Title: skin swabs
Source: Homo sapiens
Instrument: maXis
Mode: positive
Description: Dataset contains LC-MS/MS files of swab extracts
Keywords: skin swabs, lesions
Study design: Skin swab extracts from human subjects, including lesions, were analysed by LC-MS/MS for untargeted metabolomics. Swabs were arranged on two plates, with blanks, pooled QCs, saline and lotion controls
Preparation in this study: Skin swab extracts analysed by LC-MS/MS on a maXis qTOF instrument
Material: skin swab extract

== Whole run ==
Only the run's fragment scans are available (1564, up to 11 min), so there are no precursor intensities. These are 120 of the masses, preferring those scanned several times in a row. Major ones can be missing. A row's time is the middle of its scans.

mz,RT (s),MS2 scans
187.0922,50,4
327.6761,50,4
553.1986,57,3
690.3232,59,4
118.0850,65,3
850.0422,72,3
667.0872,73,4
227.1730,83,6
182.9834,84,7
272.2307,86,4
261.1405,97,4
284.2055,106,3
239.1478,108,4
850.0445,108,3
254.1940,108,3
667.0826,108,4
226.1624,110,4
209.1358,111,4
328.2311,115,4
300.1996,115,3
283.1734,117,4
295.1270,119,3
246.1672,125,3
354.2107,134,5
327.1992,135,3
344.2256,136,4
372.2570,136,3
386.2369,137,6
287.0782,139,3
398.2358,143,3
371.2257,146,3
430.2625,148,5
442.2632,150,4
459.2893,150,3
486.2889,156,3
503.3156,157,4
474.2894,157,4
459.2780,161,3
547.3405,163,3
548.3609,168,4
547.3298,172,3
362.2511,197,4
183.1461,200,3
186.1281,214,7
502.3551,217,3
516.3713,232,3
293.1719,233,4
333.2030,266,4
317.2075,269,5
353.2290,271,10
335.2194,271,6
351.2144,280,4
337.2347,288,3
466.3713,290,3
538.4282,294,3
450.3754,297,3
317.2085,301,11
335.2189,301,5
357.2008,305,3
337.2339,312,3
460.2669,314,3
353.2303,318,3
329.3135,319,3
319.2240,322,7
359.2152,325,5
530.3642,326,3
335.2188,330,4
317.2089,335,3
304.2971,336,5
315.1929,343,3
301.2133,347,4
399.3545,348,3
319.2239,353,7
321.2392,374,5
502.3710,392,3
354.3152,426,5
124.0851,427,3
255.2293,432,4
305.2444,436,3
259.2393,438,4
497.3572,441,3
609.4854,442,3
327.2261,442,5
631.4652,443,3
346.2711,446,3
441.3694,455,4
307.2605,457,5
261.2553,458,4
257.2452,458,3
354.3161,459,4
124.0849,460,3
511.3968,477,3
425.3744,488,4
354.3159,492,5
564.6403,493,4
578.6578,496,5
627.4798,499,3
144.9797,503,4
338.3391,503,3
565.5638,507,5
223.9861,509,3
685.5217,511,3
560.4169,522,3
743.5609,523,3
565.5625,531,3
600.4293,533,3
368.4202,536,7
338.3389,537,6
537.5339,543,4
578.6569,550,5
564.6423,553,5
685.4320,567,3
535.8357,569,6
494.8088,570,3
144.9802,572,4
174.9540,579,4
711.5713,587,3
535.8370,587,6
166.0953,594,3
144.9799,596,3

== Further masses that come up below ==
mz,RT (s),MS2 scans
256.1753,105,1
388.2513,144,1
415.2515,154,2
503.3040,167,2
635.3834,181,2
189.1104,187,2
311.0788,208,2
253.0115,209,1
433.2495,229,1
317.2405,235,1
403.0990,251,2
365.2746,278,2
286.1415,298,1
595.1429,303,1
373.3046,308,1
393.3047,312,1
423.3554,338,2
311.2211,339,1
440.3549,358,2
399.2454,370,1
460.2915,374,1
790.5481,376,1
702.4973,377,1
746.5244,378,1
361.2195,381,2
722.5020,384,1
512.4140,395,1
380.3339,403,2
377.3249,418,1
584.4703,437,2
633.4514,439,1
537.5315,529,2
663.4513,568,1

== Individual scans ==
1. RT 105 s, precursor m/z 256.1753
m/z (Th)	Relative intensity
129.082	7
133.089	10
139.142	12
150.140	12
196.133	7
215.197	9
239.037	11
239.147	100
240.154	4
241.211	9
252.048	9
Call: [M+NH4]+ of C10H22O6, probably pentaethylene glycol, OCCOCCOCCOCCOCCO. This scan alone may not settle the call.
Structure candidates for C10H22O6 [M+NH4]+, most likely first:
  pentaethylene glycol, OCCOCCOCCOCCOCCO, p=0.80
  other, p=0.20
Fragment ions:
  239.147 = C10H23O6+

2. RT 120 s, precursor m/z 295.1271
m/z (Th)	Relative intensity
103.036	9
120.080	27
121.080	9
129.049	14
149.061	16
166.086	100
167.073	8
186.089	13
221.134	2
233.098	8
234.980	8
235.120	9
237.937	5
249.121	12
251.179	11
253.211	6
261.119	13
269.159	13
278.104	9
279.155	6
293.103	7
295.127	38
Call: Tentatively Glutamylphenylalanine, NC(CCC(=O)NC(Cc1ccccc1)C(=O)O)C(=O)O or a related isomer (C14H18N2O5, [M+H]+).
Structure candidates for C14H18N2O5 [M+H]+, most likely first:
  Glutamylphenylalanine, NC(CCC(=O)NC(Cc1ccccc1)C(=O)O)C(=O)O, p=0.43
  4-amino-4-[(1-carboxy-2-phenylethyl)carbamoyl]butanoic acid, NC(CCC(=O)O)C(=O)NC(Cc1ccccc1)C(=O)O, p=0.09
  other, p=0.48
Fragment ions:
  295.127 = precursor
  278.104 = C14H16NO5+
  249.121 = C13H17N2O3+
  186.089 = C12H12NO+
  166.086 = C9H12NO2+
  149.061 = C9H9O2+
  120.080 = C8H10N+

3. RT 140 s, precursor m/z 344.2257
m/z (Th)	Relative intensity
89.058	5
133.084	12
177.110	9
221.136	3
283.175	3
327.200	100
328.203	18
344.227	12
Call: Best structure, with high confidence: heptaethylene glycol, OCCOCCOCCOCCOCCOCCOCCO (C14H30O8, [M+NH4]+). Class: Organooxygen compounds.
Structure candidates for C14H30O8 [M+NH4]+, most likely first:
  heptaethylene glycol, OCCOCCOCCOCCOCCOCCOCCO, p=0.97
  other, p=0.03
Fragment ions:
  344.227 = precursor
  327.200 = C14H31O8+
  177.110 = C8H17O4+ (piece *CCOCCOCCOCCO)
  89.058 = C4H9O2+ (piece *CCOCCO)

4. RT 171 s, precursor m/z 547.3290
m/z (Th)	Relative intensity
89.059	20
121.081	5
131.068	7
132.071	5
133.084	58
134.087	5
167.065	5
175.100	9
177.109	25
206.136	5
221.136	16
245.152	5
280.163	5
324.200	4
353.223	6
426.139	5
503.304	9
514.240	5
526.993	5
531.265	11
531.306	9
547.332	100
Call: [M+H]+ of C24H50O13, probably dodecaethylene glycol, OCCOCCOCCOCCOCCOCCOCCOCCOCCOCCOCCOCCO. This scan alone may not settle the call.
Structure candidates for C24H50O13 [M+H]+, most likely first:
  dodecaethylene glycol, OCCOCCOCCOCCOCCOCCOCCOCCOCCOCCOCCOCCO, p=0.76
  other, p=0.24
Fragment ions:
  547.332 = precursor
  531.306 = C23H47O13+
  503.304 = C22H47O12+
  245.152 = C16H21O2+
  221.136 = C10H21O5+ (piece *CCOCCOCCOCCOCCO)
  133.084 = C6H13O3+ (piece *CCOCCOCCO)
  89.059 = C4H9O2+ (piece *CCOCCO)

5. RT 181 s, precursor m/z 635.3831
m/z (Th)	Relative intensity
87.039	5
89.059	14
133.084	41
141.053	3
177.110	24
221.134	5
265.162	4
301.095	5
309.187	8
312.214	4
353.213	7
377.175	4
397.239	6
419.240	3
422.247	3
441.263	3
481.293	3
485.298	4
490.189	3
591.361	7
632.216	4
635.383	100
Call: [M+H]+ of C28H58O15, probably HO-PEG14-OH, OCCOCCOCCOCCOCCOCCOCCOCCOCCOCCOCCOCCOCCOCCO.
Structure candidates for C28H58O15 [M+H]+, most likely first:
  HO-PEG14-OH, OCCOCCOCCOCCOCCOCCOCCOCCOCCOCCOCCOCCOCCOCCO, p=0.81
  other, p=0.19
Fragment ions:
  635.383 = precursor
  591.361 = C26H55O14+
  485.298 = C22H45O11+ (piece *CCOCCOCCOCCOCCOCCOCCOCCOCCOCCOCCO)
  397.239 = C18H37O9+ (piece *CCOCCOCCOCCOCCOCCOCCOCCOCCO)
  353.213 = C16H33O8+ (piece *CCOCCOCCOCCOCCOCCOCCOCCO)
  265.162 = C12H25O6+ (piece *CCOCCOCCOCCOCCOCCO)
  221.134 = C17H17+
  141.053 = C7H9O3+
  133.084 = C6H13O3+ (piece *CCOCCOCCO)
  89.059 = C4H9O2+ (piece *CCOCCO)

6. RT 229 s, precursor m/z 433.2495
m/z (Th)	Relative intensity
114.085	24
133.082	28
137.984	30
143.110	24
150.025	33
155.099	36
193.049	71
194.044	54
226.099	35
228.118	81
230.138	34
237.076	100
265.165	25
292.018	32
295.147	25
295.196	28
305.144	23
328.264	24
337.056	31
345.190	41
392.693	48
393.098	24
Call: [2M+Na]+ of C9H19NO4; best candidate, uncertain: Dexpanthenol, CC(C)(CO)C(O)C(=O)NCCCO. Another ion of the same compound would help confirm this.
Fragment ions:
  295.196 = C14H28N2NaO3+
  295.147 = C11H23N2O7+
  265.165 = C12H25O6+
  228.118 = C9H19NNaO4+

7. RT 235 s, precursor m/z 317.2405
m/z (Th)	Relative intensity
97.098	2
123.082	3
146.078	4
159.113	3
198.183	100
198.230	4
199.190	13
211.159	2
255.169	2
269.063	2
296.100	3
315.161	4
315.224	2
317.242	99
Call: [M+H]+ of C16H32N2O4, probably 2-[2-(decanoylamino)ethyl-(2-hydroxyethyl)amino]acetic acid, CCCCCCCCCC(=O)NCCN(CCO)CC(=O)O. Class: Carboxylic acids and derivatives.
Structure candidates for C16H32N2O4 [M+H]+, most likely first:
  2-[2-(decanoylamino)ethyl-(2-hydroxyethyl)amino]acetic acid, CCCCCCCCCC(=O)NCCN(CCO)CC(=O)O, p=0.74
  other, p=0.26
Fragment ions:
  317.242 = precursor
  198.183 = C12H24NO+ (piece *CCNC(=O)CCCCCCCCC)

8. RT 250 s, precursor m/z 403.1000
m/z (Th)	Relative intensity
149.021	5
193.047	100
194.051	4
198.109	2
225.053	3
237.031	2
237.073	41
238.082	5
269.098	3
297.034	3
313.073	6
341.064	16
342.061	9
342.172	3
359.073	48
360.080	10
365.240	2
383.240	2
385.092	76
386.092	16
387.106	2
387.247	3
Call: [M+H]+ of C20H18O9; best candidate, uncertain: O=C(O)c1ccc(C(=O)OCCOC(=O)c2ccc(C(=O)OCCO)cc2)cc1.
Structure candidates for C20H18O9 [M+H]+, most likely first:
  O=C(O)c1ccc(C(=O)OCCOC(=O)c2ccc(C(=O)OCCO)cc2)cc1, p=0.56
  O=C(O)c1ccc(C(=O)OCCOCCOC(=O)c2ccc(C(=O)O)cc2)cc1, p=0.03
  other, p=0.41
Fragment ions:
  385.092 = C20H17O8+
  359.073 = C18H15O8+
  341.064 = C18H13O7+
  313.073 = C17H13O6+
  237.073 = C12H13O5+
  193.047 = C10H9O4+

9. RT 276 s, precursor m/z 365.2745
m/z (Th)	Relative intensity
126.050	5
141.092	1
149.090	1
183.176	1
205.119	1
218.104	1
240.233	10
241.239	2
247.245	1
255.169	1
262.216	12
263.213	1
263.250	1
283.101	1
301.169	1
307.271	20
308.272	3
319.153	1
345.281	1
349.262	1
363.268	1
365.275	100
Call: [M+Na]+ of C19H38N2O3: Lauramidopropyl betaine, CCCCCCCCCCCC(=O)NCCC[N+](C)(C)CC(=O)[O-], or an isomer much like it. Class: Carboxylic acids and derivatives.
Fragment ions:
  263.250 = C17H31N2+
  263.213 = C16H27N2O+
  240.233 = C15H30NO+
  205.119 = C11H18NaO2+
  183.176 = C12H23O+
  149.090 = C5H13N2O3+
  141.092 = C8H13O2+

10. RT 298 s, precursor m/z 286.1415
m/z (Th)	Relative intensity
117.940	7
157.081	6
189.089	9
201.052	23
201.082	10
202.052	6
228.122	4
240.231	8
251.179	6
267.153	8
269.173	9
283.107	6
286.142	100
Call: Tentatively Piperine, O=C(C=CC=Cc1ccc2c(c1)OCO2)N1CCCCC1 or a related isomer (C17H19NO3, [M+H]+).

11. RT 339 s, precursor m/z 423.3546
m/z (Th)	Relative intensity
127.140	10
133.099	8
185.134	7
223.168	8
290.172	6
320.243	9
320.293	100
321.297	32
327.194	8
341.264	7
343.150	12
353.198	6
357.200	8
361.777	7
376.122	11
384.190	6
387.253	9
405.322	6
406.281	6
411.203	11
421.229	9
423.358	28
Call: Tentatively CCCCCC=CCC=CCCCCCCCC(=O)NCCC[N+](C)(C)CC(=O)[O-] or a related isomer (C25H46N2O3, [M+H]+). This scan alone may not settle the call.
Fragment ions:
  423.358 = precursor
  320.293 = C21H38NO+
  223.168 = C14H23O2+
  185.134 = C14H17+
  133.099 = C5H13N2O2+

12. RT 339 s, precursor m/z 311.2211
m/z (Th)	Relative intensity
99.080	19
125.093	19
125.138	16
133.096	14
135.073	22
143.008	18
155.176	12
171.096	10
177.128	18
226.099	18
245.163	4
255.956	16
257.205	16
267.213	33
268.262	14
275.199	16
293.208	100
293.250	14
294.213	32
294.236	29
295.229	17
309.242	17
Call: Probably FA 18:3;O2, C18H30O4, as [M+H]+. Some main peaks are unassigned, so the spectrum may be mixed.

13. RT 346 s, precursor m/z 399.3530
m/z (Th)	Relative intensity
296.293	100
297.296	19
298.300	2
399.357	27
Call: Likely pendecamaine, CCCCCCCCCCCCCCCC(=O)NCCC[N+](C)(C)CC(=O)[O-] or a close isomer (C23H46N2O3, [M+H]+). Class: Carboxylic acids and derivatives.
Fragment ions:
  399.357 = precursor
  296.293 = C19H38NO+

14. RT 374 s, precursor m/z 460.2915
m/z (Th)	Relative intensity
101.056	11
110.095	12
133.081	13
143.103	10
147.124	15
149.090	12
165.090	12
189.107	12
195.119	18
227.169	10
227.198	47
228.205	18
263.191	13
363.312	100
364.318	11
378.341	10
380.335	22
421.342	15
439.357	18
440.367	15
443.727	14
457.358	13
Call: Tentatively CCCCCCCCCCCCOCCOCCOCCOCCOS(=O)(=O)O or a related isomer (C20H42O8S, [M+NH4]+). Class: Organic sulfuric acids and derivatives. This scan alone may not settle the call.
Fragment ions:
  363.312 = C20H43O5+
  227.198 = C14H27O2+
  195.119 = C12H19S+
  165.090 = C10H13O2+

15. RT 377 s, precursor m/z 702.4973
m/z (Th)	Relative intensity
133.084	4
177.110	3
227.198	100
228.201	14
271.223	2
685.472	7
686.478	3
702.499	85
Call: Likely CCCCCCCCCCCC(=O)OCCOCCOCCOCCOCCOCCOCCOCCOCCOCCOCCO or a close isomer (C34H68O13, [M+NH4]+). Class: Fatty Acyls.
Fragment ions:
  702.499 = precursor
  685.472 = C34H69O13+
  227.198 = C14H27O2+

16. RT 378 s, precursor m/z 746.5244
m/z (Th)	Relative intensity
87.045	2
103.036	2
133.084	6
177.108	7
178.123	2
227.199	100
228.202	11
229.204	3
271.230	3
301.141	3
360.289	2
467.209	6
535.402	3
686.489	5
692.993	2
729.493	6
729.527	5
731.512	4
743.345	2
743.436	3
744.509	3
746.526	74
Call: Tentatively CCCCCCCCCCCC(=O)OCCOCCOCCOCCOCCOCCOCCOCCOCCOCCOCCOCCO or a related isomer (C36H72O14, [M+NH4]+).
Fragment ions:
  746.526 = precursor
  729.493 = C36H73O14+
  227.199 = C14H27O2+

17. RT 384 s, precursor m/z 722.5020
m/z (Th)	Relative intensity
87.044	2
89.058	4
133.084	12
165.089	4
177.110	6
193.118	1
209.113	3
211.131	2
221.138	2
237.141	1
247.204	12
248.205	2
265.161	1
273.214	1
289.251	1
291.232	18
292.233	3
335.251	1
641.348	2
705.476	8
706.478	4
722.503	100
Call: Tentatively CCCCCCCCCc1ccc(OCCOCCOCCOCCOCCOCCOCCOCCOCCOCCOCCO)cc1 or a related isomer (C37H68O12, [M+NH4]+).
Structure candidates for C37H68O12 [M+NH4]+, most likely first:
  CCCCCCCCCc1ccc(OCCOCCOCCOCCOCCOCCOCCOCCOCCOCCOCCO)cc1, p=0.27
  CCCCCCC(C)(C)c1ccc(OCCOCCOCCOCCOCCOCCOCCOCCOCCOCCOCCO)cc1, p=0.14
  CCC(C)CCC(CC)c1ccc(OCCOCCOCCOCCOCCOCCOCCOCCOCCOCCOCCO)cc1, p=0.03
  other, p=0.56
Fragment ions:
  722.503 = precursor
  705.476 = C37H69O12+
  291.232 = C19H31O2+
  289.251 = C20H33O+
  265.161 = C19H21O+
  247.204 = C17H27O+
  221.138 = C10H21O5+
  211.131 = C12H19O3+
  177.110 = C8H17O4+
  165.089 = C10H13O2+
  89.058 = C4H9O2+
  87.044 = C4H7O2+

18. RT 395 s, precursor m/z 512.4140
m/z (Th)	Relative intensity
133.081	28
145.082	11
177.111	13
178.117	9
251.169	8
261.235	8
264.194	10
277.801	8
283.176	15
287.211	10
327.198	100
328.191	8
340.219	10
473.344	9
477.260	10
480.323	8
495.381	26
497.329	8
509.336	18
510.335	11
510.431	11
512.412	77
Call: Tentatively Dodecylheptaglycol, CCCCCCCCCCCCOCCOCCOCCOCCOCCOCCOCCO or a related isomer (C26H54O8, [M+NH4]+).
Fragment ions:
  512.412 = precursor
  327.198 = C14H31O8+
  283.176 = C12H27O7+
  264.194 = C16H26NO2+
  177.111 = C8H17O4+

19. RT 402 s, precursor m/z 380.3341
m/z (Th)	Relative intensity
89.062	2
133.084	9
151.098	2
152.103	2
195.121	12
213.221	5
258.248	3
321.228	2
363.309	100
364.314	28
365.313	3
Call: Likely 3,6,9,12-Tetraoxatetracosan-1-ol, CCCCCCCCCCCCOCCOCCOCCOCCO or a close isomer (C20H42O5, [M+NH4]+). Class: Organooxygen compounds.
Fragment ions:
  363.309 = C20H43O5+
  195.121 = C8H19O5+

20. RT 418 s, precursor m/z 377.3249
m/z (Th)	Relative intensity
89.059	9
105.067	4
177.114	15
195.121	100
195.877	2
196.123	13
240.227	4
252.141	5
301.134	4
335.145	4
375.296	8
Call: Tentatively 2-[2-[2-(2-tridecoxyethoxy)ethoxy]ethoxy]ethanol, CCCCCCCCCCCCCOCCOCCOCCOCCO or a related isomer (C21H44O5, [M+H]+). Class: Organooxygen compounds.
Fragment ions:
  195.121 = C8H19O5+

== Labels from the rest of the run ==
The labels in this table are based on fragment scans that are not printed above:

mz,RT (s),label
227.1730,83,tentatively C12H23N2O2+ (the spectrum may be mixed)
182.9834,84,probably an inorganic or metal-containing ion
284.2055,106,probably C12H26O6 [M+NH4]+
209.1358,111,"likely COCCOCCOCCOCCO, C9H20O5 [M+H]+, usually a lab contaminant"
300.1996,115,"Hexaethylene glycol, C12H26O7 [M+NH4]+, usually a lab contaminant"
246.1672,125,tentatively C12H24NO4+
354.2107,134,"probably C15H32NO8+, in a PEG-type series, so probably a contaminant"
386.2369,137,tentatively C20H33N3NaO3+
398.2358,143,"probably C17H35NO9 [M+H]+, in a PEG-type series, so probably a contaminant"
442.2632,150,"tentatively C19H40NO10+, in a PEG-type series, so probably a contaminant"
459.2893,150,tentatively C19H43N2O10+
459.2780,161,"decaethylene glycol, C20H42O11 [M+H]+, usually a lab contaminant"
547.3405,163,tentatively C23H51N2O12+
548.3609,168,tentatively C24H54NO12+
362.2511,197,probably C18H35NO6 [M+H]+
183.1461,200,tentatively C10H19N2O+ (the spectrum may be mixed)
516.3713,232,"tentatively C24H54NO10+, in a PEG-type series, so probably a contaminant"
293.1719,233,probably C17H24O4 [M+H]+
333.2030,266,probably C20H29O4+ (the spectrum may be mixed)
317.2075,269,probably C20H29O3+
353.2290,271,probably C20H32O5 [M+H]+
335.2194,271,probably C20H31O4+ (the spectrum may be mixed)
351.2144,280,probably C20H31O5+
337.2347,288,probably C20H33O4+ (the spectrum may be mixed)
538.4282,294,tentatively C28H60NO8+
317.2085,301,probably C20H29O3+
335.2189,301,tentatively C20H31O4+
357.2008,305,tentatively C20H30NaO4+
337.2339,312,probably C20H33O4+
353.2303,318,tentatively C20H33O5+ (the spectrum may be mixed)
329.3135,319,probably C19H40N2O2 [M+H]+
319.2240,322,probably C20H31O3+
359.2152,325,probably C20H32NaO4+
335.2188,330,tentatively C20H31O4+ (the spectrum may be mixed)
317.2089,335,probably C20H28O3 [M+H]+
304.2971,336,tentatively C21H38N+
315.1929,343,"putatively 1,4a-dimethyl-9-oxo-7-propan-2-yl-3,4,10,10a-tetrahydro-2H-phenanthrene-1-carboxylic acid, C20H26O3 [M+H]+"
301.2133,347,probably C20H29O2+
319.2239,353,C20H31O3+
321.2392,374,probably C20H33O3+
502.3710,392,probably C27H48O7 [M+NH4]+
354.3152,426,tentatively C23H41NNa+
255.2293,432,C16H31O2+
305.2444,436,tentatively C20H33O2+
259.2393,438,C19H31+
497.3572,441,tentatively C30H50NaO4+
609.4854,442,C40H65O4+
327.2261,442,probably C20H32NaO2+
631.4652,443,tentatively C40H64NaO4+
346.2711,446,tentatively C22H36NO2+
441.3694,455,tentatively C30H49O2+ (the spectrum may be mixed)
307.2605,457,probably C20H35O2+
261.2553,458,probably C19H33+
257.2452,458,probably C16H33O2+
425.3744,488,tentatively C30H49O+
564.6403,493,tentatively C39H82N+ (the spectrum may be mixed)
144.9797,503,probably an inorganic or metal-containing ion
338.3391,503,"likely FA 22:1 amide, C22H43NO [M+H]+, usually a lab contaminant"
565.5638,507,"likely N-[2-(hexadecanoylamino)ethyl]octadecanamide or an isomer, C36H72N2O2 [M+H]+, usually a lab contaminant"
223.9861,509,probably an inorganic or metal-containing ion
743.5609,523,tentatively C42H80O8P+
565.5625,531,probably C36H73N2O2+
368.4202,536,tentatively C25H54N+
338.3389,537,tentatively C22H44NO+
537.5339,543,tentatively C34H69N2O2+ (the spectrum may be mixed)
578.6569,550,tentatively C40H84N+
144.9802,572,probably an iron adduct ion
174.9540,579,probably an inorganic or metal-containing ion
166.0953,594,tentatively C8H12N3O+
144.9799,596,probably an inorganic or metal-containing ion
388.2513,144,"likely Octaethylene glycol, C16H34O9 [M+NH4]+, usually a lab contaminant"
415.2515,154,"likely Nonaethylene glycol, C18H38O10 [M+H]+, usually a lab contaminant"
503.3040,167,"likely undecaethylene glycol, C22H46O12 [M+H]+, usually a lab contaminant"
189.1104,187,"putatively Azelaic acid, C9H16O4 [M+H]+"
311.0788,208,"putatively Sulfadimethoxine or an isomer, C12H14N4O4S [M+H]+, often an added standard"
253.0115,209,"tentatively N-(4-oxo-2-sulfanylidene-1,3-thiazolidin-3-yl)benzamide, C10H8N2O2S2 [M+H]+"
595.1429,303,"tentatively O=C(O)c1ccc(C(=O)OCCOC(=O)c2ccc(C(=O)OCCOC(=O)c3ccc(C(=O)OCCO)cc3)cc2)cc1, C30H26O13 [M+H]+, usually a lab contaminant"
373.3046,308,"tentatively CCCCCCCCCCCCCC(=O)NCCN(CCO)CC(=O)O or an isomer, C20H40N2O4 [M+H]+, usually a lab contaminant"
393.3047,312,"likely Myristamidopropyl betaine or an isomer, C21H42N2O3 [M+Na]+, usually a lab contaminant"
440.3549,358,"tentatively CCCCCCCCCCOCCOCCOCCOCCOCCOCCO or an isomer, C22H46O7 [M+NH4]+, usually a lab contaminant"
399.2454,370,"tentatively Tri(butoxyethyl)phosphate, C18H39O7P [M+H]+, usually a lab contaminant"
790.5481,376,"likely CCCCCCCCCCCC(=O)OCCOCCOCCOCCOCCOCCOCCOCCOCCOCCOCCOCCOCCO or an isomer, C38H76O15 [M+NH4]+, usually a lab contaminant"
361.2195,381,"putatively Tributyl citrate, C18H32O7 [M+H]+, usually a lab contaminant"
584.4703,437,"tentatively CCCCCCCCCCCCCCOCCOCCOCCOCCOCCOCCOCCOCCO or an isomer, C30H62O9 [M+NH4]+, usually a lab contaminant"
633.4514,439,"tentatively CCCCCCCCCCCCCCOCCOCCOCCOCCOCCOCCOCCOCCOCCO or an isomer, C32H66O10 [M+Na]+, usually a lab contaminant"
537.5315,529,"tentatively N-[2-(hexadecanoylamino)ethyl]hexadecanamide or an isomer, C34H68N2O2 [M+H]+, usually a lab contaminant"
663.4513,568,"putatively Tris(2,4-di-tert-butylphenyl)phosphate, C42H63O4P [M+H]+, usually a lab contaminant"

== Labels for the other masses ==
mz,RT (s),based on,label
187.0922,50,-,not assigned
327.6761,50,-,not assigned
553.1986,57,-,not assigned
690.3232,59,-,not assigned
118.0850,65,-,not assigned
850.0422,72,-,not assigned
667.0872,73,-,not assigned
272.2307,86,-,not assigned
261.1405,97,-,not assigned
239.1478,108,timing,"probably [M+H]+ of the molecule that gives 256.1753 (likely pentaethylene glycol), usually a lab contaminant"
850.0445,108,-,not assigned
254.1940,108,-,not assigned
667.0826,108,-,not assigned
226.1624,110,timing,"probably [M+NH4]+ of the molecule that gives 209.1358 (likely COCCOCCOCCOCCO), usually a lab contaminant"
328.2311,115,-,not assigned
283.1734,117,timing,"probably [M+H]+ of the molecule that gives 300.1996 (Hexaethylene glycol), usually a lab contaminant"
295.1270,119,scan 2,"tentatively Glutamylphenylalanine or an isomer, C14H18N2O5 [M+H]+"
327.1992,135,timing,"probably [M+H]+ of the molecule that gives 344.2256 (heptaethylene glycol), usually a lab contaminant"
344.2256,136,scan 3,"heptaethylene glycol, C14H30O8 [M+NH4]+, usually a lab contaminant"
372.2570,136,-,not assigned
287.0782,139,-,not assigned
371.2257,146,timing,"probably [M+H]+ of the molecule that gives 388.2513 (likely Octaethylene glycol), usually a lab contaminant"
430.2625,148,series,"likely a PEG-type polymer or detergent, one of a series 44.026 Da apart in neutral mass"
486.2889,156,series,"likely a PEG-type polymer or detergent, one of a series 44.026 Da apart in neutral mass"
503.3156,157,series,"likely a PEG-type polymer or detergent, one of a series 44.026 Da apart in neutral mass"
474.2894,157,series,"likely a PEG-type polymer or detergent, one of a series 44.026 Da apart in neutral mass"
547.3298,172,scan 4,"likely dodecaethylene glycol, C24H50O13 [M+H]+, usually a lab contaminant"
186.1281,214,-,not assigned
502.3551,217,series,"likely a PEG-type polymer or detergent, one of a series 44.026 Da apart in neutral mass"
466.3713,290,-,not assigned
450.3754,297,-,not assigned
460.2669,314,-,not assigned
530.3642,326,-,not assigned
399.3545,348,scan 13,"likely pendecamaine or an isomer, C23H46N2O3 [M+H]+, usually a lab contaminant"
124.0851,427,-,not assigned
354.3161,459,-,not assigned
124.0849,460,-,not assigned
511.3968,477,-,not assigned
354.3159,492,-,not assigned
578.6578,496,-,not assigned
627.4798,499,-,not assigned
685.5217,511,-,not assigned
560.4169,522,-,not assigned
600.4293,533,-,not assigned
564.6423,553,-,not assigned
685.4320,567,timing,"probably [M+Na]+ of the molecule that gives 663.4513 (putatively Tris(2,4-di-tert-butylphenyl)phosphate), usually a lab contaminant"
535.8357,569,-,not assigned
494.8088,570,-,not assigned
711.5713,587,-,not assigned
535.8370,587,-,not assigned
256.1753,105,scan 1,"likely pentaethylene glycol, C10H22O6 [M+NH4]+, usually a lab contaminant"
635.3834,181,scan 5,"likely HO-PEG14-OH, C28H58O15 [M+H]+, usually a lab contaminant"
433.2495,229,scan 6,"tentatively Dexpanthenol, C9H19NO4 [2M+Na]+"
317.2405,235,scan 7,"likely 2-[2-(decanoylamino)ethyl-(2-hydroxyethyl)amino]acetic acid, C16H32N2O4 [M+H]+, usually a lab contaminant"
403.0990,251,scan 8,"tentatively O=C(O)c1ccc(C(=O)OCCOC(=O)c2ccc(C(=O)OCCO)cc2)cc1, C20H18O9 [M+H]+, usually a lab contaminant"
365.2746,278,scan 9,"Lauramidopropyl betaine or an isomer, C19H38N2O3 [M+Na]+, usually a lab contaminant"
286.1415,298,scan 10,"tentatively Piperine or an isomer, C17H19NO3 [M+H]+"
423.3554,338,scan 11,"tentatively CCCCCC=CCC=CCCCCCCCC(=O)NCCC[N+](C)(C)CC(=O)[O-] or an isomer, C25H46N2O3 [M+H]+"
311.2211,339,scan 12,"likely FA 18:3;O2, C18H30O4 [M+H]+ (the spectrum may be mixed)"
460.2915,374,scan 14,"tentatively CCCCCCCCCCCCOCCOCCOCCOCCOS(=O)(=O)O or an isomer, C20H42O8S [M+NH4]+, usually a lab contaminant"
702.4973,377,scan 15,"likely CCCCCCCCCCCC(=O)OCCOCCOCCOCCOCCOCCOCCOCCOCCOCCOCCO or an isomer, C34H68O13 [M+NH4]+, usually a lab contaminant"
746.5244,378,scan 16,"tentatively CCCCCCCCCCCC(=O)OCCOCCOCCOCCOCCOCCOCCOCCOCCOCCOCCOCCO or an isomer, C36H72O14 [M+NH4]+, usually a lab contaminant"
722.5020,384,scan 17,"tentatively CCCCCCCCCc1ccc(OCCOCCOCCOCCOCCOCCOCCOCCOCCOCCOCCO)cc1 or an isomer, C37H68O12 [M+NH4]+, usually a lab contaminant"
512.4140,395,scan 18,"tentatively Dodecylheptaglycol or an isomer, C26H54O8 [M+NH4]+, usually a lab contaminant"
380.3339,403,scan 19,"likely 3,6,9,12-Tetraoxatetracosan-1-ol or an isomer, C20H42O5 [M+NH4]+, usually a lab contaminant"
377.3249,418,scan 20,"tentatively 2-[2-[2-(2-tridecoxyethoxy)ethoxy]ethoxy]ethanol or an isomer, C21H44O5 [M+H]+, usually a lab contaminant"

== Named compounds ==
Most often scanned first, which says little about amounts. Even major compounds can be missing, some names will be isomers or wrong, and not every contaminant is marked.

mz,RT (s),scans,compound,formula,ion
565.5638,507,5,"likely N-[2-(hexadecanoylamino)ethyl]octadecanamide or an isomer, usually a lab contaminant",C36H72N2O2,[M+H]+
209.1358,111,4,"likely COCCOCCOCCOCCO, usually a lab contaminant",C9H20O5,[M+H]+
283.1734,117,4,"Hexaethylene glycol, usually a lab contaminant",C12H26O7,probably [M+H]+
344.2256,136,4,"heptaethylene glycol, usually a lab contaminant",C14H30O8,[M+NH4]+
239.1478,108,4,"likely pentaethylene glycol, usually a lab contaminant",C10H22O6,probably [M+H]+
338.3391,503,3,"likely FA 22:1 amide, usually a lab contaminant",C22H43NO,[M+H]+
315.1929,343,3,"putatively 1,4a-dimethyl-9-oxo-7-propan-2-yl-3,4,10,10a-tetrahydro-2H-phenanthrene-1-carboxylic acid",C20H26O3,[M+H]+
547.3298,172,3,"likely dodecaethylene glycol, usually a lab contaminant",C24H50O13,[M+H]+
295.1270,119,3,tentatively Glutamylphenylalanine or an isomer,C14H18N2O5,[M+H]+
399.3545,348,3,"likely pendecamaine or an isomer, usually a lab contaminant",C23H46N2O3,[M+H]+
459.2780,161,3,"decaethylene glycol, usually a lab contaminant",C20H42O11,[M+H]+
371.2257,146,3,"likely Octaethylene glycol, usually a lab contaminant",C16H34O9,probably [M+H]+
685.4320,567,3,"putatively Tris(2,4-di-tert-butylphenyl)phosphate, usually a lab contaminant",C42H63O4P,probably [M+Na]+
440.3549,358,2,"tentatively CCCCCCCCCCOCCOCCOCCOCCOCCOCCO or an isomer, usually a lab contaminant",C22H46O7,[M+NH4]+
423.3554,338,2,tentatively CCCCCC=CCC=CCCCCCCCC(=O)NCCC[N+](C)(C)CC(=O)[O-] or an isomer,C25H46N2O3,[M+H]+
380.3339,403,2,"likely 3,6,9,12-Tetraoxatetracosan-1-ol or an isomer, usually a lab contaminant",C20H42O5,[M+NH4]+
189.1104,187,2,putatively Azelaic acid,C9H16O4,[M+H]+
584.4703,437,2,"tentatively CCCCCCCCCCCCCCOCCOCCOCCOCCOCCOCCOCCOCCO or an isomer, usually a lab contaminant",C30H62O9,[M+NH4]+
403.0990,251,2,"tentatively O=C(O)c1ccc(C(=O)OCCOC(=O)c2ccc(C(=O)OCCO)cc2)cc1, usually a lab contaminant",C20H18O9,[M+H]+
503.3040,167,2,"likely undecaethylene glycol, usually a lab contaminant",C22H46O12,[M+H]+
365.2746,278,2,"Lauramidopropyl betaine or an isomer, usually a lab contaminant",C19H38N2O3,[M+Na]+
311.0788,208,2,"putatively Sulfadimethoxine or an isomer, often an added standard",C12H14N4O4S,[M+H]+
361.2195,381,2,"putatively Tributyl citrate, usually a lab contaminant",C18H32O7,[M+H]+
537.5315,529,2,"tentatively N-[2-(hexadecanoylamino)ethyl]hexadecanamide or an isomer, usually a lab contaminant",C34H68N2O2,[M+H]+
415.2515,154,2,"likely Nonaethylene glycol, usually a lab contaminant",C18H38O10,[M+H]+
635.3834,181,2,"likely HO-PEG14-OH, usually a lab contaminant",C28H58O15,[M+H]+
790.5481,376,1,"likely CCCCCCCCCCCC(=O)OCCOCCOCCOCCOCCOCCOCCOCCOCCOCCOCCOCCOCCO or an isomer, usually a lab contaminant",C38H76O15,[M+NH4]+
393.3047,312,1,"likely Myristamidopropyl betaine or an isomer, usually a lab contaminant",C21H42N2O3,[M+Na]+
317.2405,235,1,"likely 2-[2-(decanoylamino)ethyl-(2-hydroxyethyl)amino]acetic acid, usually a lab contaminant",C16H32N2O4,[M+H]+
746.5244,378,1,"tentatively CCCCCCCCCCCC(=O)OCCOCCOCCOCCOCCOCCOCCOCCOCCOCCOCCOCCO or an isomer, usually a lab contaminant",C36H72O14,[M+NH4]+
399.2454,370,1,"tentatively Tri(butoxyethyl)phosphate, usually a lab contaminant",C18H39O7P,[M+H]+
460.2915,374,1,"tentatively CCCCCCCCCCCCOCCOCCOCCOCCOS(=O)(=O)O or an isomer, usually a lab contaminant",C20H42O8S,[M+NH4]+
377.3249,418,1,"tentatively 2-[2-[2-(2-tridecoxyethoxy)ethoxy]ethoxy]ethanol or an isomer, usually a lab contaminant",C21H44O5,[M+H]+
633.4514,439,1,"tentatively CCCCCCCCCCCCCCOCCOCCOCCOCCOCCOCCOCCOCCOCCO or an isomer, usually a lab contaminant",C32H66O10,[M+Na]+
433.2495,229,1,tentatively Dexpanthenol,C9H19NO4,[2M+Na]+
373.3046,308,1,"tentatively CCCCCCCCCCCCCC(=O)NCCN(CCO)CC(=O)O or an isomer, usually a lab contaminant",C20H40N2O4,[M+H]+
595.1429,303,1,"tentatively O=C(O)c1ccc(C(=O)OCCOC(=O)c2ccc(C(=O)OCCOC(=O)c3ccc(C(=O)OCCO)cc3)cc2)cc1, usually a lab contaminant",C30H26O13,[M+H]+
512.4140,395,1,"tentatively Dodecylheptaglycol or an isomer, usually a lab contaminant",C26H54O8,[M+NH4]+
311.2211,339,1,likely FA 18:3;O2 (the spectrum may be mixed),C18H30O4,[M+H]+
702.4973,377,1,"likely CCCCCCCCCCCC(=O)OCCOCCOCCOCCOCCOCCOCCOCCOCCOCCOCCO or an isomer, usually a lab contaminant",C34H68O13,[M+NH4]+
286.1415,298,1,tentatively Piperine or an isomer,C17H19NO3,[M+H]+
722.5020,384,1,"tentatively CCCCCCCCCc1ccc(OCCOCCOCCOCCOCCOCCOCCOCCOCCOCCOCCO)cc1 or an isomer, usually a lab contaminant",C37H68O12,[M+NH4]+
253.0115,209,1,"tentatively N-(4-oxo-2-sulfanylidene-1,3-thiazolidin-3-yl)benzamide",C10H8N2O2S2,[M+H]+